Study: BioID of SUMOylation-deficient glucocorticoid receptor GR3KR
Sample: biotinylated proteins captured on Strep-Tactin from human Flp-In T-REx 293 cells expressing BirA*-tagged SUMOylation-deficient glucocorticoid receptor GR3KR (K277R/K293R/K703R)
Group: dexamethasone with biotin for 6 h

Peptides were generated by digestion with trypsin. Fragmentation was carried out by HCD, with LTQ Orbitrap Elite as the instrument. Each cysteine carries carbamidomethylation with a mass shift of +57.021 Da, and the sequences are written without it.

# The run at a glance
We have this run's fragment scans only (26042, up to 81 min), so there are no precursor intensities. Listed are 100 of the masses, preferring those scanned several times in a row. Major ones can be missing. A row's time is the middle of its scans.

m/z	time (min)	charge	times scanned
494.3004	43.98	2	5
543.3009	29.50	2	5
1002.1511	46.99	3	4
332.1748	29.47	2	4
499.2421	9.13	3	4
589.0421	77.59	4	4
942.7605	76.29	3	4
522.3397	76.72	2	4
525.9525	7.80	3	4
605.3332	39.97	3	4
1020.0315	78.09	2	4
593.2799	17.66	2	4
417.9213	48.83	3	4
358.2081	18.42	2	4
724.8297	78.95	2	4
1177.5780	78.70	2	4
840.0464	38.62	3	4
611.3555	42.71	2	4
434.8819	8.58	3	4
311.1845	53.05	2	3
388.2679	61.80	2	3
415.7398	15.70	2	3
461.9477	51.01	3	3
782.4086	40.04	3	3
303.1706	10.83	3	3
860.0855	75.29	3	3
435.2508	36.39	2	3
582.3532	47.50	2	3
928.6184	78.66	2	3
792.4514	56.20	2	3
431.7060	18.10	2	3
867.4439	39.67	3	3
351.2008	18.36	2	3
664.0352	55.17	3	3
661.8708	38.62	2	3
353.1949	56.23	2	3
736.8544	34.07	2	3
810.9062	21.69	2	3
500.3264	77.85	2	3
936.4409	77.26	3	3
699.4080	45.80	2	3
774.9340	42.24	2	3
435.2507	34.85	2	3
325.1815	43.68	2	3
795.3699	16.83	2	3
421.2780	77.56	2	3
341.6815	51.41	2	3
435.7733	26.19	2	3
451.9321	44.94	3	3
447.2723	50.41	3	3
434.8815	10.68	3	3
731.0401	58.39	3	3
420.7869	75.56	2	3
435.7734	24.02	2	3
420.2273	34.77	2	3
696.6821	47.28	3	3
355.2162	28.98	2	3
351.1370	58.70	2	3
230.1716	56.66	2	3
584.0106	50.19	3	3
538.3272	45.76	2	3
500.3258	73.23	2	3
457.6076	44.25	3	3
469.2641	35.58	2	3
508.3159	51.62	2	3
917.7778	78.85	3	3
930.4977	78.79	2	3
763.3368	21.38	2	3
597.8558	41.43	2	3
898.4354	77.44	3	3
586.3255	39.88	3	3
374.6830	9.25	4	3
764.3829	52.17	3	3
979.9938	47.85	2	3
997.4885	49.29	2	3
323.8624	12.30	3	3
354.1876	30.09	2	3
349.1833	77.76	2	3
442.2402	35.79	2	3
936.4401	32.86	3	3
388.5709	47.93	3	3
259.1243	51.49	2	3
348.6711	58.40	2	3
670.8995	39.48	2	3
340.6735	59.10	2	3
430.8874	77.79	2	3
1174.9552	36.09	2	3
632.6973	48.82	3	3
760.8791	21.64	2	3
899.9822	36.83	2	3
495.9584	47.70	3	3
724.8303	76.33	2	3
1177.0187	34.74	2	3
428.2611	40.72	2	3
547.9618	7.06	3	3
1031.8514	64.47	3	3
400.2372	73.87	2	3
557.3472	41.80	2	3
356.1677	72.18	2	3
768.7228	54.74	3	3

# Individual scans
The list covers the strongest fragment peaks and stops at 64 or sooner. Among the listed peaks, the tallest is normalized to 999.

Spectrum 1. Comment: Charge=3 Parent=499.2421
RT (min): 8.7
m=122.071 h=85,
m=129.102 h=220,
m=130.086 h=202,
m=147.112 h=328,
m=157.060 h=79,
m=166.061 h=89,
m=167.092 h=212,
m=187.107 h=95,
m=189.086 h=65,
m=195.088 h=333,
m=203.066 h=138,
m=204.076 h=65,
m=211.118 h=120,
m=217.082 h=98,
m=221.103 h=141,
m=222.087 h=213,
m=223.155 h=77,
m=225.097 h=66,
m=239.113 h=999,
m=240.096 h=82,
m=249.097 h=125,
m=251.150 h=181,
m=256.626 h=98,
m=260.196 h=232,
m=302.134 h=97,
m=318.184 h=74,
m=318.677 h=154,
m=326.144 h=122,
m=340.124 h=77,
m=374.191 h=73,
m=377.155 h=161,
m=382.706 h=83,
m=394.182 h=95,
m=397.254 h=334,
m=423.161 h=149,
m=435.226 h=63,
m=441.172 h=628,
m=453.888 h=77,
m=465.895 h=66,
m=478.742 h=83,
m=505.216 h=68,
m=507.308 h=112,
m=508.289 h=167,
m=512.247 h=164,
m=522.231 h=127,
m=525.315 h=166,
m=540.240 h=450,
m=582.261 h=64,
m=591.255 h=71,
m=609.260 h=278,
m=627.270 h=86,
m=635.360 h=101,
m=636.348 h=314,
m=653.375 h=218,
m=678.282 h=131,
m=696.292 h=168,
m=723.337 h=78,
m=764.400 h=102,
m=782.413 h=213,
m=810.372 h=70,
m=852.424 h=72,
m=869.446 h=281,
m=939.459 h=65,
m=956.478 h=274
Best match: THSDVSSEQQHLK - firm
Protein: Glucocorticoid receptor (NR3C1, P04150)
Peak labels: [(129.10, "y1-H2O"), (130.09, "y1-NH3"), (147.11, "y1"), (187.11, "int VS"), (189.09, "int SE-CO"), (203.07, "int SD"), (211.12, "a2"), (217.08, "int SE"), (221.10, "b2-H2O"), (223.16, "int HL-CO"), (225.10, "int HS"), (239.11, "b2"), (251.15, "int HL"), (260.20, "y2"), (302.13, "int SDV"), (318.68, "y5-NH3²⁺"), (326.14, "b3"), (340.12, "int HSD"), (382.71, "y6-H2O²⁺"), (394.18, "int QQH"), (397.25, "y3"), (423.16, "b4-H2O"), (435.23, "y7²⁺"), (441.17, "b4"), (478.74, "y8²⁺"), (508.29, "y4-NH3"), (512.25, "a5"), (522.23, "b5-H2O"), (525.32, "y4"), (540.24, "b5"), (609.26, "b6-H2O"), (627.27, "b6"), (636.35, "y5-NH3"), (653.38, "y5"), (696.29, "b7-H2O"), (764.40, "y6-H2O"), (782.41, "y6"), (852.42, "y7-NH3"), (869.45, "y7"), (939.46, "y8-NH3"), (956.48, "y8")]

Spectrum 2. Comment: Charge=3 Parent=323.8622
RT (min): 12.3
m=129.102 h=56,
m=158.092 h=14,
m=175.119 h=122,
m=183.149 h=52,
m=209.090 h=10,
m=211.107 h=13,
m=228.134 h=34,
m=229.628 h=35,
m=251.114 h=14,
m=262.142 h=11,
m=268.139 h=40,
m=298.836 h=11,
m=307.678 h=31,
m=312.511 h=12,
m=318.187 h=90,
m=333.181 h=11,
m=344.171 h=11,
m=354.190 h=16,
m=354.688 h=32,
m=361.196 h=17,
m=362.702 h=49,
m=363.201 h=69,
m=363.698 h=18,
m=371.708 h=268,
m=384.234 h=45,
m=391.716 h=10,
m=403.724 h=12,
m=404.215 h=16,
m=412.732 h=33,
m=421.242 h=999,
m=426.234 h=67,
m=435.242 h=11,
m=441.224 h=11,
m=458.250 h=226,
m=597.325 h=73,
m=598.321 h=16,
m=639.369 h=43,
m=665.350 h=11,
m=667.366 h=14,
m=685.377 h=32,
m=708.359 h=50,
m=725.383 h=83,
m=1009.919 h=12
Best match: KVQRPWR - firm
Protein: Propionyl-CoA carboxylase beta chain, mitochondrial (PCCB, P05166)
Peak labels: [(158.09, "y1-NH3"), (175.12, "y1"), (228.13, "int VQ"), (229.63, "y3²⁺"), (307.68, "y4²⁺"), (318.19, "parent-NH3³⁺"), (344.17, "y2-NH3"), (361.20, "y2"), (371.71, "y5²⁺"), (384.23, "int VQR"), (412.73, "y6-NH3²⁺"), (421.24, "y6²⁺"), (441.22, "y3-NH3"), (458.25, "y3"), (597.33, "y4-NH3"), (725.38, "y5-NH3")]

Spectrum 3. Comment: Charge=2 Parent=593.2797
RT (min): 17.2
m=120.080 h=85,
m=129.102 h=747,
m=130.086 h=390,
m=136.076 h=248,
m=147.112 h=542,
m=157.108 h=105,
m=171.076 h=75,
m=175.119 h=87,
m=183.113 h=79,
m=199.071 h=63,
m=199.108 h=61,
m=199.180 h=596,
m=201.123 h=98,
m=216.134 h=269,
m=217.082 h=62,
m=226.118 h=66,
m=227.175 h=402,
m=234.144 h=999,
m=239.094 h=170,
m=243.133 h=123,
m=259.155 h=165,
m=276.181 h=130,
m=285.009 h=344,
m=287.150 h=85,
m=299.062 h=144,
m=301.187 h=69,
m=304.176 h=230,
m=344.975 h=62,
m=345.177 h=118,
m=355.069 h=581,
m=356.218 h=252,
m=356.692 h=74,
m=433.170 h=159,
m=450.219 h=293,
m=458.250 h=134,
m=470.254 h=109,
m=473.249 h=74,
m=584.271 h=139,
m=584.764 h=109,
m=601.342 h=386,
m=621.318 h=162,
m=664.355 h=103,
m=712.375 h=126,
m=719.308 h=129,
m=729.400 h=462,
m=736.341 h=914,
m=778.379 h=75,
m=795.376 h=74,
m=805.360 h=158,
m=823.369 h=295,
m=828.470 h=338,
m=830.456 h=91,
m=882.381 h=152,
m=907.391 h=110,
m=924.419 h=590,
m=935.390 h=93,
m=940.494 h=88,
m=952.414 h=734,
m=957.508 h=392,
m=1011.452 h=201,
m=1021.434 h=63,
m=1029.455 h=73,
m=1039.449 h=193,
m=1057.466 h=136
Best match: RFPGYDSESK - firm
Protein: Large ribosomal subunit protein uL18 (RPL5, P46777)
Peak labels: [(120.08, "immonium F"), (129.10, "y1-H2O"), (130.09, "y1-NH3"), (136.08, "immonium Y"), (147.11, "y1"), (199.07, "int SE-H2O"), (216.13, "y2-H2O"), (217.08, "int SE"), (234.14, "y2"), (276.18, "a2"), (287.15, "b2-NH3"), (304.18, "b2"), (345.18, "y3-H2O"), (433.17, "int PGYD"), (450.22, "y4"), (458.25, "b4"), (584.27, "parent-H2O²⁺"), (584.76, "parent-NH3²⁺"), (621.32, "b5"), (719.31, "b6-NH3"), (736.34, "b6"), (795.38, "a7"), (805.36, "b7-H2O"), (823.37, "b7"), (882.38, "y8"), (924.42, "a8"), (935.39, "b8-NH3"), (952.41, "b8"), (1011.45, "a9"), (1021.43, "b9-H2O"), (1029.46, "y9"), (1039.45, "b9")]
Probably co-isolated: LLEVQGSRPGK (2+), giving b2 227.18, y3 301.19, b3 356.22, y6 601.34, y7 729.40, y8 828.47, y9 957.51

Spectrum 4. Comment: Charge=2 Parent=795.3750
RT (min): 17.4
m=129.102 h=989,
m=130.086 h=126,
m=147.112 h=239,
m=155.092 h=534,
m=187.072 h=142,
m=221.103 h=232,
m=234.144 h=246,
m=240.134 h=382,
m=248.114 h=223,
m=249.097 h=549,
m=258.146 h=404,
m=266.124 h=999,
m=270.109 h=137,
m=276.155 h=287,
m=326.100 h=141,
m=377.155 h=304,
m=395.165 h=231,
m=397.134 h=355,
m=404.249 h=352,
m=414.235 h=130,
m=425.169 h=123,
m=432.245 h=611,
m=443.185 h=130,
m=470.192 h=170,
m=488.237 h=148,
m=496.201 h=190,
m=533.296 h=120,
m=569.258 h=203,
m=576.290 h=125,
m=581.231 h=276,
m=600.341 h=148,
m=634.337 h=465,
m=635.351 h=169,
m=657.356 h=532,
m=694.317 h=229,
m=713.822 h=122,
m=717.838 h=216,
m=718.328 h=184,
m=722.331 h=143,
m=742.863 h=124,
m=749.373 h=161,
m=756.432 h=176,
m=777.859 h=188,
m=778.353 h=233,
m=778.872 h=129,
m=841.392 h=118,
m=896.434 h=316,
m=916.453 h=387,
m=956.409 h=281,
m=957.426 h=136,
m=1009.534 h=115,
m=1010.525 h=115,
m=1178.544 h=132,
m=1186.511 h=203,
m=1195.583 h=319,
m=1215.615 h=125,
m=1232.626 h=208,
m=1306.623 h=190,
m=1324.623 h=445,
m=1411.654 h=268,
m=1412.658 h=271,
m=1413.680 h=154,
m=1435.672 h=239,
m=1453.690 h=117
Best match: HQEGEIFDTEKEK - firm
Protein: Large ribosomal subunit protein eL6 (RPL6, Q02878)
Peak labels: [(129.10, "y1-H2O"), (130.09, "y1-NH3"), (147.11, "y1"), (187.07, "int EG"), (248.11, "b2-H2O"), (249.10, "b2-NH3"), (258.15, "y2-H2O"), (266.12, "b2"), (276.16, "y2"), (377.16, "b3-H2O"), (395.17, "b3"), (404.25, "y3"), (470.19, "b8-NH3²⁺"), (488.24, "int TEKE"), (533.30, "y4"), (581.23, "b5"), (634.34, "y5"), (694.32, "b6"), (717.84, "y12-H2O²⁺"), (718.33, "y12-NH3²⁺"), (722.33, "b12²⁺"), (749.37, "y6"), (841.39, "b7"), (896.43, "y7"), (956.41, "b8"), (1009.53, "y8"), (1178.54, "y10-NH3"), (1186.51, "b10"), (1195.58, "y10"), (1306.62, "y11-H2O"), (1324.62, "y11"), (1435.67, "y12-NH3")]

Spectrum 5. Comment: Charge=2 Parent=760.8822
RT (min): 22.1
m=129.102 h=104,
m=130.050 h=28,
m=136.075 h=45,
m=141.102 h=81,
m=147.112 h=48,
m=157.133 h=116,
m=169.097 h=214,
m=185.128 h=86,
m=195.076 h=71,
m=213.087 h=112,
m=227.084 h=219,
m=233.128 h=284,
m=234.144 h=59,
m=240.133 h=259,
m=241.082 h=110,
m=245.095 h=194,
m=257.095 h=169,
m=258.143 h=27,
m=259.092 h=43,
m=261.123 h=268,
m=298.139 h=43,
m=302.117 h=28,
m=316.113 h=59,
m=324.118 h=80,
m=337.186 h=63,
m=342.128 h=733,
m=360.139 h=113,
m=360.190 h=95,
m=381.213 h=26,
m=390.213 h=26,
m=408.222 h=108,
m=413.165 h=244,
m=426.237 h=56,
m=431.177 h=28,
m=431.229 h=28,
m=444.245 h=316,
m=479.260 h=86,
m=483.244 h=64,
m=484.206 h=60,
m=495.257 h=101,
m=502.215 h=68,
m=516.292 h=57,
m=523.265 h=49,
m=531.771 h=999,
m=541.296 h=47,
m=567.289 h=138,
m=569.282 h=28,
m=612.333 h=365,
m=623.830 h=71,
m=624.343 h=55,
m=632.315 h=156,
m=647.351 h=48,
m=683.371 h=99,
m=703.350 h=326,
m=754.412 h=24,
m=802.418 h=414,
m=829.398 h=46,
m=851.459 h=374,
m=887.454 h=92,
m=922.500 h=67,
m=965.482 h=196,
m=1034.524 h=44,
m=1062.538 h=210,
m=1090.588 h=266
Best match: (+42.01)-SETAPAAPAAAPPAEK - firm
Protein: Histone H1.2 (H1-2, P16403)
Peak labels: [(129.10, "y1-H2O"), (130.05, "b1"), (147.11, "y1"), (240.13, "int APA"), (241.08, "b2-H2O"), (258.14, "y2-H2O"), (259.09, "b2"), (298.14, "int PAE"), (337.19, "int PAAP"), (342.13, "b3-H2O"), (360.14, "b3"), (408.22, "int PAAPA"), (413.17, "b4-H2O"), (426.24, "y9²⁺"), (431.18, "b4"), (444.25, "y4"), (479.26, "int PAAPAA"), (541.30, "y5"), (612.33, "y6"), (683.37, "y7"), (754.41, "y8"), (851.46, "y9"), (922.50, "y10"), (1090.59, "y12")]

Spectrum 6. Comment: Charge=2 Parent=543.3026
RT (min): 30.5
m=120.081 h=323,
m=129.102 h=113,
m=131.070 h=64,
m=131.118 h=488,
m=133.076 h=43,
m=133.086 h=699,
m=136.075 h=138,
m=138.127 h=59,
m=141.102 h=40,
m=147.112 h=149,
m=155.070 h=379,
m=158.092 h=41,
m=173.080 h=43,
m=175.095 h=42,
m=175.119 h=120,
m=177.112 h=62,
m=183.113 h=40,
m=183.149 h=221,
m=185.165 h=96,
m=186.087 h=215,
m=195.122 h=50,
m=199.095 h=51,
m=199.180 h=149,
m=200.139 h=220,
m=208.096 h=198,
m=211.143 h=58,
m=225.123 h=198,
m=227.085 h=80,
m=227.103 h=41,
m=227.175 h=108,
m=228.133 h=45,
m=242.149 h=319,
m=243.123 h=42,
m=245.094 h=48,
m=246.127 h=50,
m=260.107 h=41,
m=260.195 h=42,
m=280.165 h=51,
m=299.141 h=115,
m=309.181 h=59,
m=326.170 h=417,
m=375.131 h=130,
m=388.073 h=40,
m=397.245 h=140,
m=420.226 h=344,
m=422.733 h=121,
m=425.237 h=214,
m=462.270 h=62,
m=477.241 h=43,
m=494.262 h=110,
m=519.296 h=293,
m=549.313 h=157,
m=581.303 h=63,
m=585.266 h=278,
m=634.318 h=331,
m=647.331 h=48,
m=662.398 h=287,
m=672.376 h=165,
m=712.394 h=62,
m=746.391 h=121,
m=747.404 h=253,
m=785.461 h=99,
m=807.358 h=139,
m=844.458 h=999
Best match: IQPLDVCIK - firm
Protein: Pogo transposable element with ZNF domain (POGZ, Q7Z3K3)
Peak labels: [(129.10, "y1-H2O"), (147.11, "y1"), (225.12, "b2-NH3"), (242.15, "b2"), (260.20, "y2"), (326.17, "int PLD"), (375.13, "int DVC"), (420.23, "y3"), (422.73, "y7²⁺"), (425.24, "int PLDV"), (519.30, "y4"), (585.27, "int PLDVC"), (634.32, "y5"), (747.40, "y6"), (844.46, "y7")]

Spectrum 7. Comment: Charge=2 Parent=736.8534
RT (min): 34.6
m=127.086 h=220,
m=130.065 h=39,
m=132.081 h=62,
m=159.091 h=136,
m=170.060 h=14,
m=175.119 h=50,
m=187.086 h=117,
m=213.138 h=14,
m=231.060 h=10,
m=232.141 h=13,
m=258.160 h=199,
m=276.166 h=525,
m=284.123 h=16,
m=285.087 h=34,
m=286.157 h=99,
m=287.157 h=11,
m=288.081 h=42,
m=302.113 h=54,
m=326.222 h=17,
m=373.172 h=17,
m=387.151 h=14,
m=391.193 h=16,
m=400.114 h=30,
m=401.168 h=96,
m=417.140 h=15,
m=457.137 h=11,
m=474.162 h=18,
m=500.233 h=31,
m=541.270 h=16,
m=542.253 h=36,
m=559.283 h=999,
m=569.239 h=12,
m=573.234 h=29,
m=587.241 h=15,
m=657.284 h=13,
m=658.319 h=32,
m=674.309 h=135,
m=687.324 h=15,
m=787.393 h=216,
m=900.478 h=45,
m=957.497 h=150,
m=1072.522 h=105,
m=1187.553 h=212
Best match: VWDDGIIDPADTR - firm
Protein: Methylcrotonoyl-CoA carboxylase beta chain, mitochondrial (MCCC2, Q9HCC0)
Peak labels: [(159.09, "immonium W"), (175.12, "y1"), (231.06, "int DD"), (258.16, "a2"), (276.17, "y2"), (284.12, "int DPA"), (286.16, "b2"), (288.08, "int DDG"), (302.11, "int WD"), (391.19, "y3"), (401.17, "int DDGI"), (417.14, "int WDD"), (474.16, "int WDDG"), (541.27, "y5-H2O"), (542.25, "y5-NH3"), (559.28, "y5"), (573.23, "b5"), (657.28, "y6-NH3"), (674.31, "y6"), (687.32, "y12²⁺"), (787.39, "y7"), (900.48, "y8"), (957.50, "y9"), (1072.52, "y10"), (1187.55, "y11")]

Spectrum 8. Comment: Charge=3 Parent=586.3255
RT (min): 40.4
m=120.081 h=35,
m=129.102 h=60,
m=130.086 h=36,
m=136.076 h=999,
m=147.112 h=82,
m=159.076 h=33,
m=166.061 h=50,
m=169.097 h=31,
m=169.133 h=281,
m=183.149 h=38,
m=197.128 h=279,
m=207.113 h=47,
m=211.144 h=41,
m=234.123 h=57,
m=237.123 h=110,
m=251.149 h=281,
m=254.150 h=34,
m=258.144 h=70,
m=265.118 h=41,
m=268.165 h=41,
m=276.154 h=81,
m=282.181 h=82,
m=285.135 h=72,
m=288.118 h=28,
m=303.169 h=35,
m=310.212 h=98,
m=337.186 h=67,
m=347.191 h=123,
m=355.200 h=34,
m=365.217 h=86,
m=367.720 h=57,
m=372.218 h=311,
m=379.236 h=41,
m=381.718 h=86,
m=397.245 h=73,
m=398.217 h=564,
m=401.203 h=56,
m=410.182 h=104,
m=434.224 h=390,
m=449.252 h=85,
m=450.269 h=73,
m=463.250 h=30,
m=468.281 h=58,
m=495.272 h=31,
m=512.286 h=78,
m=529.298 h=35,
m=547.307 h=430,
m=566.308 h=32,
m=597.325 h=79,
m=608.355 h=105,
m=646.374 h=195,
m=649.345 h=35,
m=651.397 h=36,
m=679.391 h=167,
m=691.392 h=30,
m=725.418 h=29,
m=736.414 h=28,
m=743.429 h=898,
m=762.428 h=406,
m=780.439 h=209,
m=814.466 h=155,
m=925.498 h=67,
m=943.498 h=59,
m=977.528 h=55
Best match: IHFPLATYAPVISAEK - firm
Protein: Tubulin alpha-1A chain (TUBA1A, Q71U36) (or a close relative)
Peak labels: [(120.08, "immonium F"), (129.10, "y1-H2O"), (130.09, "y1-NH3"), (136.08, "immonium Y"), (147.11, "y1"), (159.08, "int SA"), (169.10, "int AP"), (169.13, "int PV-CO"), (183.15, "int PL-CO"), (197.13, "int PV"), (211.14, "int PL"), (237.12, "int TY-CO"), (251.15, "b2"), (258.14, "y2-H2O"), (265.12, "int TY"), (268.17, "int APV"), (276.15, "y2"), (282.18, "int PLA"), (285.14, "int HF"), (288.12, "int SAE"), (310.21, "int PVI"), (347.19, "y3"), (372.22, "y7²⁺"), (381.72, "b7-H2O²⁺"), (397.25, "int PVIS"), (398.22, "b3"), (401.20, "int ISAE"), (434.22, "y4"), (463.25, "b8-H2O²⁺"), (468.28, "int PVISA"), (495.27, "b4"), (529.30, "y5-H2O"), (547.31, "y5"), (566.31, "y11-H2O²⁺"), (597.33, "int PVISAE"), (608.36, "b5"), (646.37, "y6"), (651.40, "a6"), (679.39, "b6"), (725.42, "y7-H2O"), (743.43, "y7"), (762.43, "b7-H2O"), (780.44, "b7"), (814.47, "y8"), (925.50, "b8-H2O"), (943.50, "b8"), (977.53, "y9")]

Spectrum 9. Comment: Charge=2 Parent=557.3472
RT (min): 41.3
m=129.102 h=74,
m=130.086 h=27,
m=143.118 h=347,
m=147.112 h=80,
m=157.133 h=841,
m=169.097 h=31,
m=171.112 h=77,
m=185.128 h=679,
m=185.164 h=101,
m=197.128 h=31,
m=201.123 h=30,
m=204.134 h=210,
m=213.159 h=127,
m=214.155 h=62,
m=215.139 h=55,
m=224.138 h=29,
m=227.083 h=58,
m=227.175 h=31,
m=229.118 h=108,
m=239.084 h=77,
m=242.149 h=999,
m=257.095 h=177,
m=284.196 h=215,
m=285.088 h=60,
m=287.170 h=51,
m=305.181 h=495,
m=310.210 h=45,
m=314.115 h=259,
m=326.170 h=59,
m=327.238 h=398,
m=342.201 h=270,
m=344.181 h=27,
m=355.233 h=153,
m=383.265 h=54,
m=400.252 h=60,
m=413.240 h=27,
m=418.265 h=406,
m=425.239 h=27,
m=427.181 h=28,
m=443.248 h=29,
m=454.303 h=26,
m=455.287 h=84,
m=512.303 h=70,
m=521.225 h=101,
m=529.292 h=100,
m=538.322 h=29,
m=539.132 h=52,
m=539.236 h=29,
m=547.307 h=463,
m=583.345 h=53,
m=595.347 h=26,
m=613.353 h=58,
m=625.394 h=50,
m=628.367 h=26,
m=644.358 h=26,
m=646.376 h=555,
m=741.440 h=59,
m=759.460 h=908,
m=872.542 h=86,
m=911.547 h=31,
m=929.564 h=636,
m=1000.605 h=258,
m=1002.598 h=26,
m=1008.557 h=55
Best match: LAGILVELTGK - firm
Protein: Bifunctional ligase/repressor BirA (birA, P06709, Escherichia coli), a common contaminant
Peak labels: [(129.10, "y1-H2O"), (130.09, "y1-NH3"), (143.12, "int GI-CO"), (147.11, "y1"), (157.13, "a2"), (171.11, "int GI"), (185.13, "b2"), (185.16, "int LV-CO"), (197.13, "int LT-H2O"), (201.12, "int VE-CO"), (204.13, "y2"), (213.16, "int LV"), (214.16, "a3"), (215.14, "int LT"), (224.14, "b3-H2O"), (227.18, "int IL"), (229.12, "int VE"), (242.15, "b3"), (284.20, "int GIL"), (287.17, "y3-H2O"), (305.18, "y3"), (326.17, "int ELT-H2O"), (327.24, "a4"), (342.20, "int LVE"), (344.18, "int ELT"), (355.23, "b4"), (383.27, "int GILV"), (400.25, "y4-H2O"), (418.27, "y4"), (443.25, "int VELT"), (455.29, "int ILVE"), (529.29, "y5-H2O"), (547.31, "y5"), (628.37, "y6-H2O"), (646.38, "y6"), (759.46, "y7"), (872.54, "y8"), (911.55, "y9-H2O"), (929.56, "y9"), (1000.61, "y10")]

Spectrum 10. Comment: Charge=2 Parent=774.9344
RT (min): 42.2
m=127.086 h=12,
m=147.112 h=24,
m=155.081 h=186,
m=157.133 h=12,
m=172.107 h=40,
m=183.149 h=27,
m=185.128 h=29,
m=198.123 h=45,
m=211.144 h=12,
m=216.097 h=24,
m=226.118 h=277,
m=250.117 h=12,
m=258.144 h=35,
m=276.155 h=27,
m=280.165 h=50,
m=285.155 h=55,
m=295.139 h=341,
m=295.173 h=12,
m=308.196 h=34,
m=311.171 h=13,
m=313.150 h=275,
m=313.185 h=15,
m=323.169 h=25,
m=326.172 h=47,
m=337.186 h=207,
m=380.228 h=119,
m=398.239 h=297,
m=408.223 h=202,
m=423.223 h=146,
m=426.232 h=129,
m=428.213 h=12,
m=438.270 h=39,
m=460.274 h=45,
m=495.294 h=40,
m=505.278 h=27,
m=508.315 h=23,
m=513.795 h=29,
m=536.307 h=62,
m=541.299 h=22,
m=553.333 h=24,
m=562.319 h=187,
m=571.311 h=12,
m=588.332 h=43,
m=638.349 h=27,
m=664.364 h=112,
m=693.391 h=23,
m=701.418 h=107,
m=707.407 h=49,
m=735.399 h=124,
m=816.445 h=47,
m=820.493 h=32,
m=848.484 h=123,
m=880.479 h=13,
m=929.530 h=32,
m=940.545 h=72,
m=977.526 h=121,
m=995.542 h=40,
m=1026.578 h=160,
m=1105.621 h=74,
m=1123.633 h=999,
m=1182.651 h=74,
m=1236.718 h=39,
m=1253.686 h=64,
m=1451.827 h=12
Best match: PGASLPPLDLQALEK - firm
Protein: Pyruvate carboxylase, mitochondrial (PC, P11498)
Peak labels: [(127.09, "a2"), (147.11, "y1"), (155.08, "b2"), (157.13, "int AL-CO"), (183.15, "int LP-CO"), (185.13, "int AL"), (198.12, "a3"), (211.14, "int LP"), (216.10, "int GAS"), (226.12, "b3"), (258.14, "y2-H2O"), (276.16, "y2"), (285.16, "a4"), (295.14, "b4-H2O"), (308.20, "int LPP"), (313.15, "b4"), (313.19, "int LQA"), (326.17, "int PLD"), (398.24, "a5"), (408.22, "b5-H2O"), (423.22, "int PPLD"), (426.23, "b5"), (428.21, "int DLQA"), (460.27, "y4"), (505.28, "b6-H2O"), (513.80, "y9²⁺"), (536.31, "int PPLDL"), (562.32, "y10²⁺"), (571.31, "y5-NH3"), (588.33, "y5"), (638.35, "int PLDLQA"), (664.36, "int PPLDLQ"), (701.42, "y6"), (816.45, "y7"), (929.53, "y8"), (1026.58, "y9"), (1105.62, "y10-H2O"), (1123.63, "y10"), (1236.72, "y11")]

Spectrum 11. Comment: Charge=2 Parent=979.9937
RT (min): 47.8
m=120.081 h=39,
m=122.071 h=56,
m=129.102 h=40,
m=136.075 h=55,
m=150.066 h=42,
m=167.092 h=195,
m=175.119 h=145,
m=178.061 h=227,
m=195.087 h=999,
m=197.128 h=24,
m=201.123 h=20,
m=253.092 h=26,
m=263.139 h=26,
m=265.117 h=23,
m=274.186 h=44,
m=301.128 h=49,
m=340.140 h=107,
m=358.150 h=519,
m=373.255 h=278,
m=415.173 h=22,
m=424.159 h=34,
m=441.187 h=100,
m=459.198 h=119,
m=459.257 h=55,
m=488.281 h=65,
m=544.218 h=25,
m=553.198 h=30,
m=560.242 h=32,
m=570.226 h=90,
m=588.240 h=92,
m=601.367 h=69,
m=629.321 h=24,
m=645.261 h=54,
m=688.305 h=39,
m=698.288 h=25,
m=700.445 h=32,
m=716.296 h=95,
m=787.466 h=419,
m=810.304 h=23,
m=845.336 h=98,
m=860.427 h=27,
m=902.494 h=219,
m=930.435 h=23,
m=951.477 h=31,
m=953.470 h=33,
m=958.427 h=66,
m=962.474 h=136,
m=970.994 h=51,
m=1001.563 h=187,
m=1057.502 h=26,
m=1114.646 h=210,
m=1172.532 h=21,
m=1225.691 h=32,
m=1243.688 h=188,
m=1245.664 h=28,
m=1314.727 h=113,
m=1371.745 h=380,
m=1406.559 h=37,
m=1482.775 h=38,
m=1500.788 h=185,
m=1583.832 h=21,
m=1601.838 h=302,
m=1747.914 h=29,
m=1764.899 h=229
Best match: GHYTEGAELVDSVLDVVR - firm
Protein: Tubulin beta chain (TUBB, P07437) (or a close relative)
Peak labels: [(136.08, "immonium Y"), (167.09, "a2"), (175.12, "y1"), (195.09, "b2"), (265.12, "int YT"), (274.19, "y2"), (301.13, "int HY"), (340.14, "b3-H2O"), (358.15, "b3"), (373.26, "y3"), (441.19, "b4-H2O"), (459.20, "b4"), (488.28, "y4"), (560.24, "a5"), (570.23, "b5-H2O"), (588.24, "b5"), (601.37, "y5"), (645.26, "b6"), (688.31, "a7"), (698.29, "b7-H2O"), (716.30, "b7"), (787.47, "y7"), (845.34, "b8"), (902.49, "y8"), (930.44, "a9"), (951.48, "y17²⁺"), (958.43, "b9"), (970.99, "parent-H2O²⁺"), (1001.56, "y9"), (1057.50, "b10"), (1114.65, "y10"), (1172.53, "b11"), (1243.69, "y11"), (1314.73, "y12"), (1371.75, "y13"), (1482.78, "y14-H2O"), (1500.79, "y14"), (1583.83, "y15-H2O"), (1601.84, "y15"), (1764.90, "y16")]

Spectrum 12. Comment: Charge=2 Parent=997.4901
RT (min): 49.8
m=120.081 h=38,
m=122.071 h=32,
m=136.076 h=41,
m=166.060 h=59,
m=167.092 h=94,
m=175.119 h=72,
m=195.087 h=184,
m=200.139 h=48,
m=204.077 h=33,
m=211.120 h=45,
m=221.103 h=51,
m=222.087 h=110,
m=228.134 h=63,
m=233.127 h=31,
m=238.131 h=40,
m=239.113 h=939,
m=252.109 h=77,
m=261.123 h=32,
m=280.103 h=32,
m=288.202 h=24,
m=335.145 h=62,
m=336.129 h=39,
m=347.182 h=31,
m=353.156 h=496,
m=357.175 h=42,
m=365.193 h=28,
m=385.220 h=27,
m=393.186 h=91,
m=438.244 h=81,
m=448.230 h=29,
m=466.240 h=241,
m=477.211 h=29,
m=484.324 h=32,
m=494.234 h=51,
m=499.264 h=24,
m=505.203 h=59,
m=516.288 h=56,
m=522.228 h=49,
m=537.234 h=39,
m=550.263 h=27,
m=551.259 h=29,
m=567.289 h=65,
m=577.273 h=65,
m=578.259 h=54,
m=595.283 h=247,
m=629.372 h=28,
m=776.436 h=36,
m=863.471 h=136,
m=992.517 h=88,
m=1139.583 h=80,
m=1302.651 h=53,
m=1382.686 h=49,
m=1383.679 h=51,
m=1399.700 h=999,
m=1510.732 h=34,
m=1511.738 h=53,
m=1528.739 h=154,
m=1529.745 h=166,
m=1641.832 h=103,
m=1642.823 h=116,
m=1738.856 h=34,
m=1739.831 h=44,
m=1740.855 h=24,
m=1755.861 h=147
Best match: THNLEPYFESFINNLR - firm
Protein: Keratin, type II cytoskeletal 1 (KRT1, P04264) (or a close relative), a common contaminant
Peak labels: [(120.08, "immonium F"), (136.08, "immonium Y"), (175.12, "y1"), (200.14, "int NL-CO"), (211.12, "a2"), (221.10, "b2-H2O"), (228.13, "int NL"), (233.13, "int PY-CO"), (239.11, "b2"), (252.11, "int HN"), (261.12, "int PY"), (288.20, "y2"), (335.15, "b3-H2O"), (336.13, "b3-NH3"), (353.16, "b3"), (357.18, "int NLE"), (365.19, "int HNL"), (385.22, "y3-NH3"), (438.24, "a4"), (448.23, "b4-H2O"), (466.24, "b4"), (494.23, "int HNLE"), (499.26, "y4-NH3"), (516.29, "y4"), (537.23, "int EPYF"), (567.29, "a5"), (577.27, "b5-H2O"), (578.26, "b5-NH3"), (595.28, "b5"), (629.37, "y5"), (776.44, "y6"), (863.47, "y7"), (992.52, "y8"), (1139.58, "y9"), (1302.65, "y10"), (1399.70, "y11"), (1510.73, "y12-H2O"), (1511.74, "y12-H2O 13C"), (1528.74, "y12"), (1529.75, "y12 13C"), (1641.83, "y13"), (1642.82, "y13 13C"), (1755.86, "y14")]

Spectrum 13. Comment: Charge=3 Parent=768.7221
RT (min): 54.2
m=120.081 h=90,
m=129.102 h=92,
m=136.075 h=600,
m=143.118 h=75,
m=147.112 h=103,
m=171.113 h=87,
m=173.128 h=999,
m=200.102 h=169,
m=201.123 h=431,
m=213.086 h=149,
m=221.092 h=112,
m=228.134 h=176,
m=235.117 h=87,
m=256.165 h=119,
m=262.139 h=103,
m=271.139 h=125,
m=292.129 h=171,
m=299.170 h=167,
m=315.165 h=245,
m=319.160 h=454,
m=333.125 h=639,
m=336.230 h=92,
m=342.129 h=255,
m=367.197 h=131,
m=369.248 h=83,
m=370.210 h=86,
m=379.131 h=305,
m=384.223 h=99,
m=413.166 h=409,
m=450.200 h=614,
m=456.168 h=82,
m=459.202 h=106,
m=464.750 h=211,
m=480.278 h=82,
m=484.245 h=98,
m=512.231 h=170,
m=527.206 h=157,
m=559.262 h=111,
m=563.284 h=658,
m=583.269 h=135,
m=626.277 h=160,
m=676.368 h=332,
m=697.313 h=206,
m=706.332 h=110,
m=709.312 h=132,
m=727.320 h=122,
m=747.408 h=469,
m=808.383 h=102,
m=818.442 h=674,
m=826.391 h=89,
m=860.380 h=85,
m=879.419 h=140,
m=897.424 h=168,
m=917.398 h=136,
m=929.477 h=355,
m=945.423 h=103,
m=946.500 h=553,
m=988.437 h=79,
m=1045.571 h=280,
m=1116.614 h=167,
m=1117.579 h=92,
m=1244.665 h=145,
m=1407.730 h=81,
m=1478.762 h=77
Best match: SINPDEAVAYGAAVQAAILMGDK - firm
Protein: Heat shock 70 kDa protein 1A (HSPA1A, P0DMV8) (or a close relative)
Peak labels: [(129.10, "y1-H2O"), (136.08, "immonium Y"), (143.12, "int AV-CO"), (147.11, "y1"), (171.11, "int AV"), (173.13, "a2"), (200.10, "int QA"), (201.12, "b2"), (213.09, "int PD"), (221.09, "int YG"), (228.13, "int IN"), (256.17, "int AAI"), (262.14, "y2"), (271.14, "int QAA"), (292.13, "int AYG"), (299.17, "int AVQ"), (315.17, "b3"), (319.16, "y3"), (342.13, "int PDE"), (369.25, "int AAIL"), (370.21, "int AAVQ"), (384.22, "int QAAI"), (413.17, "int PDEA"), (450.20, "y4"), (456.17, "int NPDE"), (464.75, "y9-H2O²⁺"), (512.23, "int PDEAV"), (563.28, "y5"), (583.27, "int PDEAVA"), (676.37, "y6"), (709.31, "b7-H2O"), (727.32, "b7"), (747.41, "y7"), (808.38, "b8-H2O"), (818.44, "y8"), (826.39, "b8"), (879.42, "b9-H2O"), (897.42, "b9"), (929.48, "y9-NH3"), (946.50, "y9"), (1045.57, "y10"), (1116.61, "y11"), (1244.67, "y13"), (1407.73, "y14"), (1478.76, "y15")]

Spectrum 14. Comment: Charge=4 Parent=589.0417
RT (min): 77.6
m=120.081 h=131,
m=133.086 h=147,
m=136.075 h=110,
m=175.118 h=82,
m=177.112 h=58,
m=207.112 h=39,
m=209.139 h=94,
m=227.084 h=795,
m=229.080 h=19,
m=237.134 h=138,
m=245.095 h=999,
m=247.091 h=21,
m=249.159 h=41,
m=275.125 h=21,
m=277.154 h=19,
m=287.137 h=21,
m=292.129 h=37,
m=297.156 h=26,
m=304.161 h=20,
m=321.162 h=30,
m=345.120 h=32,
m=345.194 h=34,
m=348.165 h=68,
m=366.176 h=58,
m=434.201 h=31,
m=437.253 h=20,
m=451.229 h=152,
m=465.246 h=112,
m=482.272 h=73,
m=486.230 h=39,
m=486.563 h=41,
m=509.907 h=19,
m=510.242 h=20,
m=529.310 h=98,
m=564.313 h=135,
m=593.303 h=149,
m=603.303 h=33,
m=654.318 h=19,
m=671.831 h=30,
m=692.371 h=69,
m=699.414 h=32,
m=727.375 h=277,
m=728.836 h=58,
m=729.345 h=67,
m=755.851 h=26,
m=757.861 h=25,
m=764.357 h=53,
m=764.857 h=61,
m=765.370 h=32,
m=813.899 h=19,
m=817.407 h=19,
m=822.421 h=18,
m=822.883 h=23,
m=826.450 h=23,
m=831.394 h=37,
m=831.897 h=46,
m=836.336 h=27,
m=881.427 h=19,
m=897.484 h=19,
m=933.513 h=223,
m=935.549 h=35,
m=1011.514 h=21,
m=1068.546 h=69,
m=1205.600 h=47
Best match: HVEVQVFGDHHGNAVYLFER - firm
Protein: Methylcrotonoyl-CoA carboxylase subunit alpha, mitochondrial (MCCC1, Q96RQ3)
Peak labels: [(120.08, "immonium F"), (136.08, "immonium Y"), (175.12, "y1"), (209.14, "a2"), (237.13, "b2"), (249.16, "int YL-CO"), (275.13, "int HH"), (277.15, "int YL"), (287.14, "y2-NH3"), (297.16, "b5²⁺"), (304.16, "y2"), (348.17, "b3-H2O"), (366.18, "b3"), (434.20, "y3-NH3"), (437.25, "a4"), (451.23, "y3"), (465.25, "b4"), (486.23, "b13³⁺"), (486.56, "y12³⁺"), (509.91, "b14³⁺"), (510.24, "b14³⁺ 13C"), (564.31, "y4"), (593.30, "b5"), (603.30, "y10²⁺"), (692.37, "b6"), (727.38, "y5"), (728.84, "b13²⁺"), (729.35, "y12²⁺"), (755.85, "b14-NH3²⁺"), (757.86, "y13²⁺"), (764.36, "b14²⁺"), (764.86, "b14²⁺ 13C"), (813.90, "b15²⁺"), (822.42, "b7-NH3"), (822.88, "y14-NH3²⁺"), (826.45, "y6"), (831.39, "y14²⁺"), (831.90, "y14²⁺ 13C"), (897.48, "y7"), (1011.51, "y8"), (1068.55, "y9"), (1205.60, "y10")]

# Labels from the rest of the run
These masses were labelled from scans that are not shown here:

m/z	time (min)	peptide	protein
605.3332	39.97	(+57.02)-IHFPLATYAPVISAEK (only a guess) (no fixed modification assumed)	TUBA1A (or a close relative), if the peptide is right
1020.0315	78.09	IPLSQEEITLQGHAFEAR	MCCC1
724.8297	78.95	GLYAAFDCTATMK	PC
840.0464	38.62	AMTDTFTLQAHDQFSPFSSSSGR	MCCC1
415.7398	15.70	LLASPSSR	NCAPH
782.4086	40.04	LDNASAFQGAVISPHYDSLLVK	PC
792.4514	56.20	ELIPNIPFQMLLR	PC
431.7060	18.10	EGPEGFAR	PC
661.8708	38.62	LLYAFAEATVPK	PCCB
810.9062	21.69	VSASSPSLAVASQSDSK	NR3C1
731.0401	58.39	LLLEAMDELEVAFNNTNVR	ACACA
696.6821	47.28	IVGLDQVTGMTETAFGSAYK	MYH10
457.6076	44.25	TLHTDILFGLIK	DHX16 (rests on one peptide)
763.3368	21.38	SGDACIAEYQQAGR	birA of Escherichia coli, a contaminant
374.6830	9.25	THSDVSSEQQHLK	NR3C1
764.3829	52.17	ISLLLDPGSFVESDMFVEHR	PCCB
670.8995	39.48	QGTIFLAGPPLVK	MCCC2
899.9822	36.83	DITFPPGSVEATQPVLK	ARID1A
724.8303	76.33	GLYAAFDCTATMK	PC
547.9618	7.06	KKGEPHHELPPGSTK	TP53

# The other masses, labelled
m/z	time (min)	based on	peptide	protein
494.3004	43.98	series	probably a PEG-type polymer or detergent, one of a series 44.026 Da apart in neutral mass	-
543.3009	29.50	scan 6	IQPLDVCIK	POGZ
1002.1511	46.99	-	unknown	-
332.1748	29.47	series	probably a PEG-type polymer or detergent, one of a series 44.026 Da apart in neutral mass	-
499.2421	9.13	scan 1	THSDVSSEQQHLK	NR3C1
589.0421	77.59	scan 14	HVEVQVFGDHHGNAVYLFER	MCCC1
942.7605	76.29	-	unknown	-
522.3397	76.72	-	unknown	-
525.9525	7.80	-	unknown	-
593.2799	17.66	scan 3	RFPGYDSESK	RPL5
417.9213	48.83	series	probably a PEG-type polymer or detergent, one of a series 44.026 Da apart in neutral mass	-
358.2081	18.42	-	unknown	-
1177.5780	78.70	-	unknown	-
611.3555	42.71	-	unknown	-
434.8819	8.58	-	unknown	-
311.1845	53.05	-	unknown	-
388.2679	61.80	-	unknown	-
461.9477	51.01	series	probably a PEG-type polymer or detergent, one of a series 44.026 Da apart in neutral mass	-
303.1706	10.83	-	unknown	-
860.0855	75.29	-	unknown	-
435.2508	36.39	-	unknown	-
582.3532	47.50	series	probably a PEG-type polymer or detergent, one of a series 44.026 Da apart in neutral mass	-
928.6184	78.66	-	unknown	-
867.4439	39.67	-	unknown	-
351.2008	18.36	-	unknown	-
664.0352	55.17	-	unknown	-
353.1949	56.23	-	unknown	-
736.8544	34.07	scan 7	VWDDGIIDPADTR	MCCC2
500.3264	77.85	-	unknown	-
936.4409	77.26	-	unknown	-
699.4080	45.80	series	probably a PEG-type polymer or detergent, one of a series 44.026 Da apart in neutral mass	-
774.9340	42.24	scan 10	PGASLPPLDLQALEK	PC
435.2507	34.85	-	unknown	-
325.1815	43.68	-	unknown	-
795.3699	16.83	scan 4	HQEGEIFDTEKEK	RPL6
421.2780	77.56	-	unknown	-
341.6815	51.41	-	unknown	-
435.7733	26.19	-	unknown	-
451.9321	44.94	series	probably a PEG-type polymer or detergent, one of a series 44.026 Da apart in neutral mass	-
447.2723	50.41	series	probably a PEG-type polymer or detergent, one of a series 44.026 Da apart in neutral mass	-
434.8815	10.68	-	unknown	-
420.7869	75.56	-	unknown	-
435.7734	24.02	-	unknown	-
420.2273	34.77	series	probably a PEG-type polymer or detergent, one of a series 44.026 Da apart in neutral mass	-
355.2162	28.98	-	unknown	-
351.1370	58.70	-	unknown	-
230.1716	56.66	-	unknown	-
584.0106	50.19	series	probably a PEG-type polymer or detergent, one of a series 44.026 Da apart in neutral mass	-
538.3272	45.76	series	probably a PEG-type polymer or detergent, one of a series 44.026 Da apart in neutral mass	-
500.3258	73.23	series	probably a PEG-type polymer or detergent, one of a series 44.026 Da apart in neutral mass	-
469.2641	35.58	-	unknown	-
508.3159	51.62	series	probably a PEG-type polymer or detergent, one of a series 44.026 Da apart in neutral mass	-
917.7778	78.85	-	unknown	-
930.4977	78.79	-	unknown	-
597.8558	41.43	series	probably a PEG-type polymer or detergent, one of a series 44.026 Da apart in neutral mass	-
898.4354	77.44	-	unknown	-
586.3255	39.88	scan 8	IHFPLATYAPVISAEK	TUBA1A (or a close relative)
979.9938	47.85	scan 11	GHYTEGAELVDSVLDVVR	TUBB (or a close relative)
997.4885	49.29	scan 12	THNLEPYFESFINNLR	KRT1 (or a close relative), a contaminant
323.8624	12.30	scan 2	KVQRPWR	PCCB
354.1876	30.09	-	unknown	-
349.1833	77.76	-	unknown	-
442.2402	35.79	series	probably a PEG-type polymer or detergent, one of a series 44.026 Da apart in neutral mass	-
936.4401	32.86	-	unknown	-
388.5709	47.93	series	probably a PEG-type polymer or detergent, one of a series 44.026 Da apart in neutral mass	-
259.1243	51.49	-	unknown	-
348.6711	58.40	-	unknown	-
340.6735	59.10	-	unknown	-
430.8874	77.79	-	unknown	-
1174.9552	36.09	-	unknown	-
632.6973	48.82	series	probably a PEG-type polymer or detergent, one of a series 44.026 Da apart in neutral mass	-
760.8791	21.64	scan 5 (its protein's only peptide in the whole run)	(+42.01)-SETAPAAPAAAPPAEK	H1-2 (rests on one peptide)
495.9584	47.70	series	probably a PEG-type polymer or detergent, one of a series 44.026 Da apart in neutral mass	-
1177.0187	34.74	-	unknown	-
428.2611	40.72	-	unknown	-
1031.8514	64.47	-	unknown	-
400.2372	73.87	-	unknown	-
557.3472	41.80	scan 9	LAGILVELTGK	birA of Escherichia coli, a contaminant
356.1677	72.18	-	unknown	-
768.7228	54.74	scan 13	SINPDEAVAYGAAVQAAILMGDK	HSPA1A (or a close relative)

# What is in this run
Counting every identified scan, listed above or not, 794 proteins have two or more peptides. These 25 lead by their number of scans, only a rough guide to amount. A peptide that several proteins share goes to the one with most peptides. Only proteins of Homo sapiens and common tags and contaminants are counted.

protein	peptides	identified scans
Pyruvate carboxylase, mitochondrial (PC, P11498)	91	312
Methylcrotonoyl-CoA carboxylase beta chain, mitochondrial (MCCC2, Q9HCC0)	65	297
Methylcrotonoyl-CoA carboxylase subunit alpha, mitochondrial (MCCC1, Q96RQ3)	49	248
Acetyl-CoA carboxylase 1 (ACACA, Q13085)	136	238
Propionyl-CoA carboxylase alpha chain, mitochondrial (PCCA, P05165)	59	222
Propionyl-CoA carboxylase beta chain, mitochondrial (PCCB, P05166)	49	213
Bifunctional ligase/repressor BirA (birA, P06709, Escherichia coli), a common contaminant	35	174
Glucocorticoid receptor (NR3C1, P04150)	51	172
AT-rich interactive domain-containing protein 1A (ARID1A, O14497)	49	96
DNA-dependent protein kinase catalytic subunit (PRKDC, P78527)	75	89
Tubulin beta chain (TUBB, P07437)	28	83
Heat shock 70 kDa protein 1A (HSPA1A, P0DMV8)	33	82
Nucleoprotein TPR (TPR, P12270)	59	80
Keratin, type II cytoskeletal 1 (KRT1, P04264), a common contaminant	35	74
Keratin, type I cytoskeletal 9 (KRT9, P35527), a common contaminant	27	58
Filamin-A (FLNA, P21333)	45	54
Probable JmjC domain-containing histone demethylation protein 2C (JMJD1C, Q15652)	37	54
Heterogeneous nuclear ribonucleoprotein U (HNRNPU, Q00839)	33	52
Tubulin alpha-1A chain (TUBA1A, Q71U36) (or a close relative)	22	50
ATP-dependent RNA helicase A (DHX9, Q08211)	34	49
Vimentin (VIM, P08670)	33	48
Transcriptional regulator Kaiso (ZBTB33, Q86T24)	29	48
Myb-binding protein 1A (MYBBP1A, Q9BQG0)	36	46
Heat shock cognate 71 kDa protein (HSPA8, P11142)	30	46
Fatty acid synthase (FASN, P49327)	37	44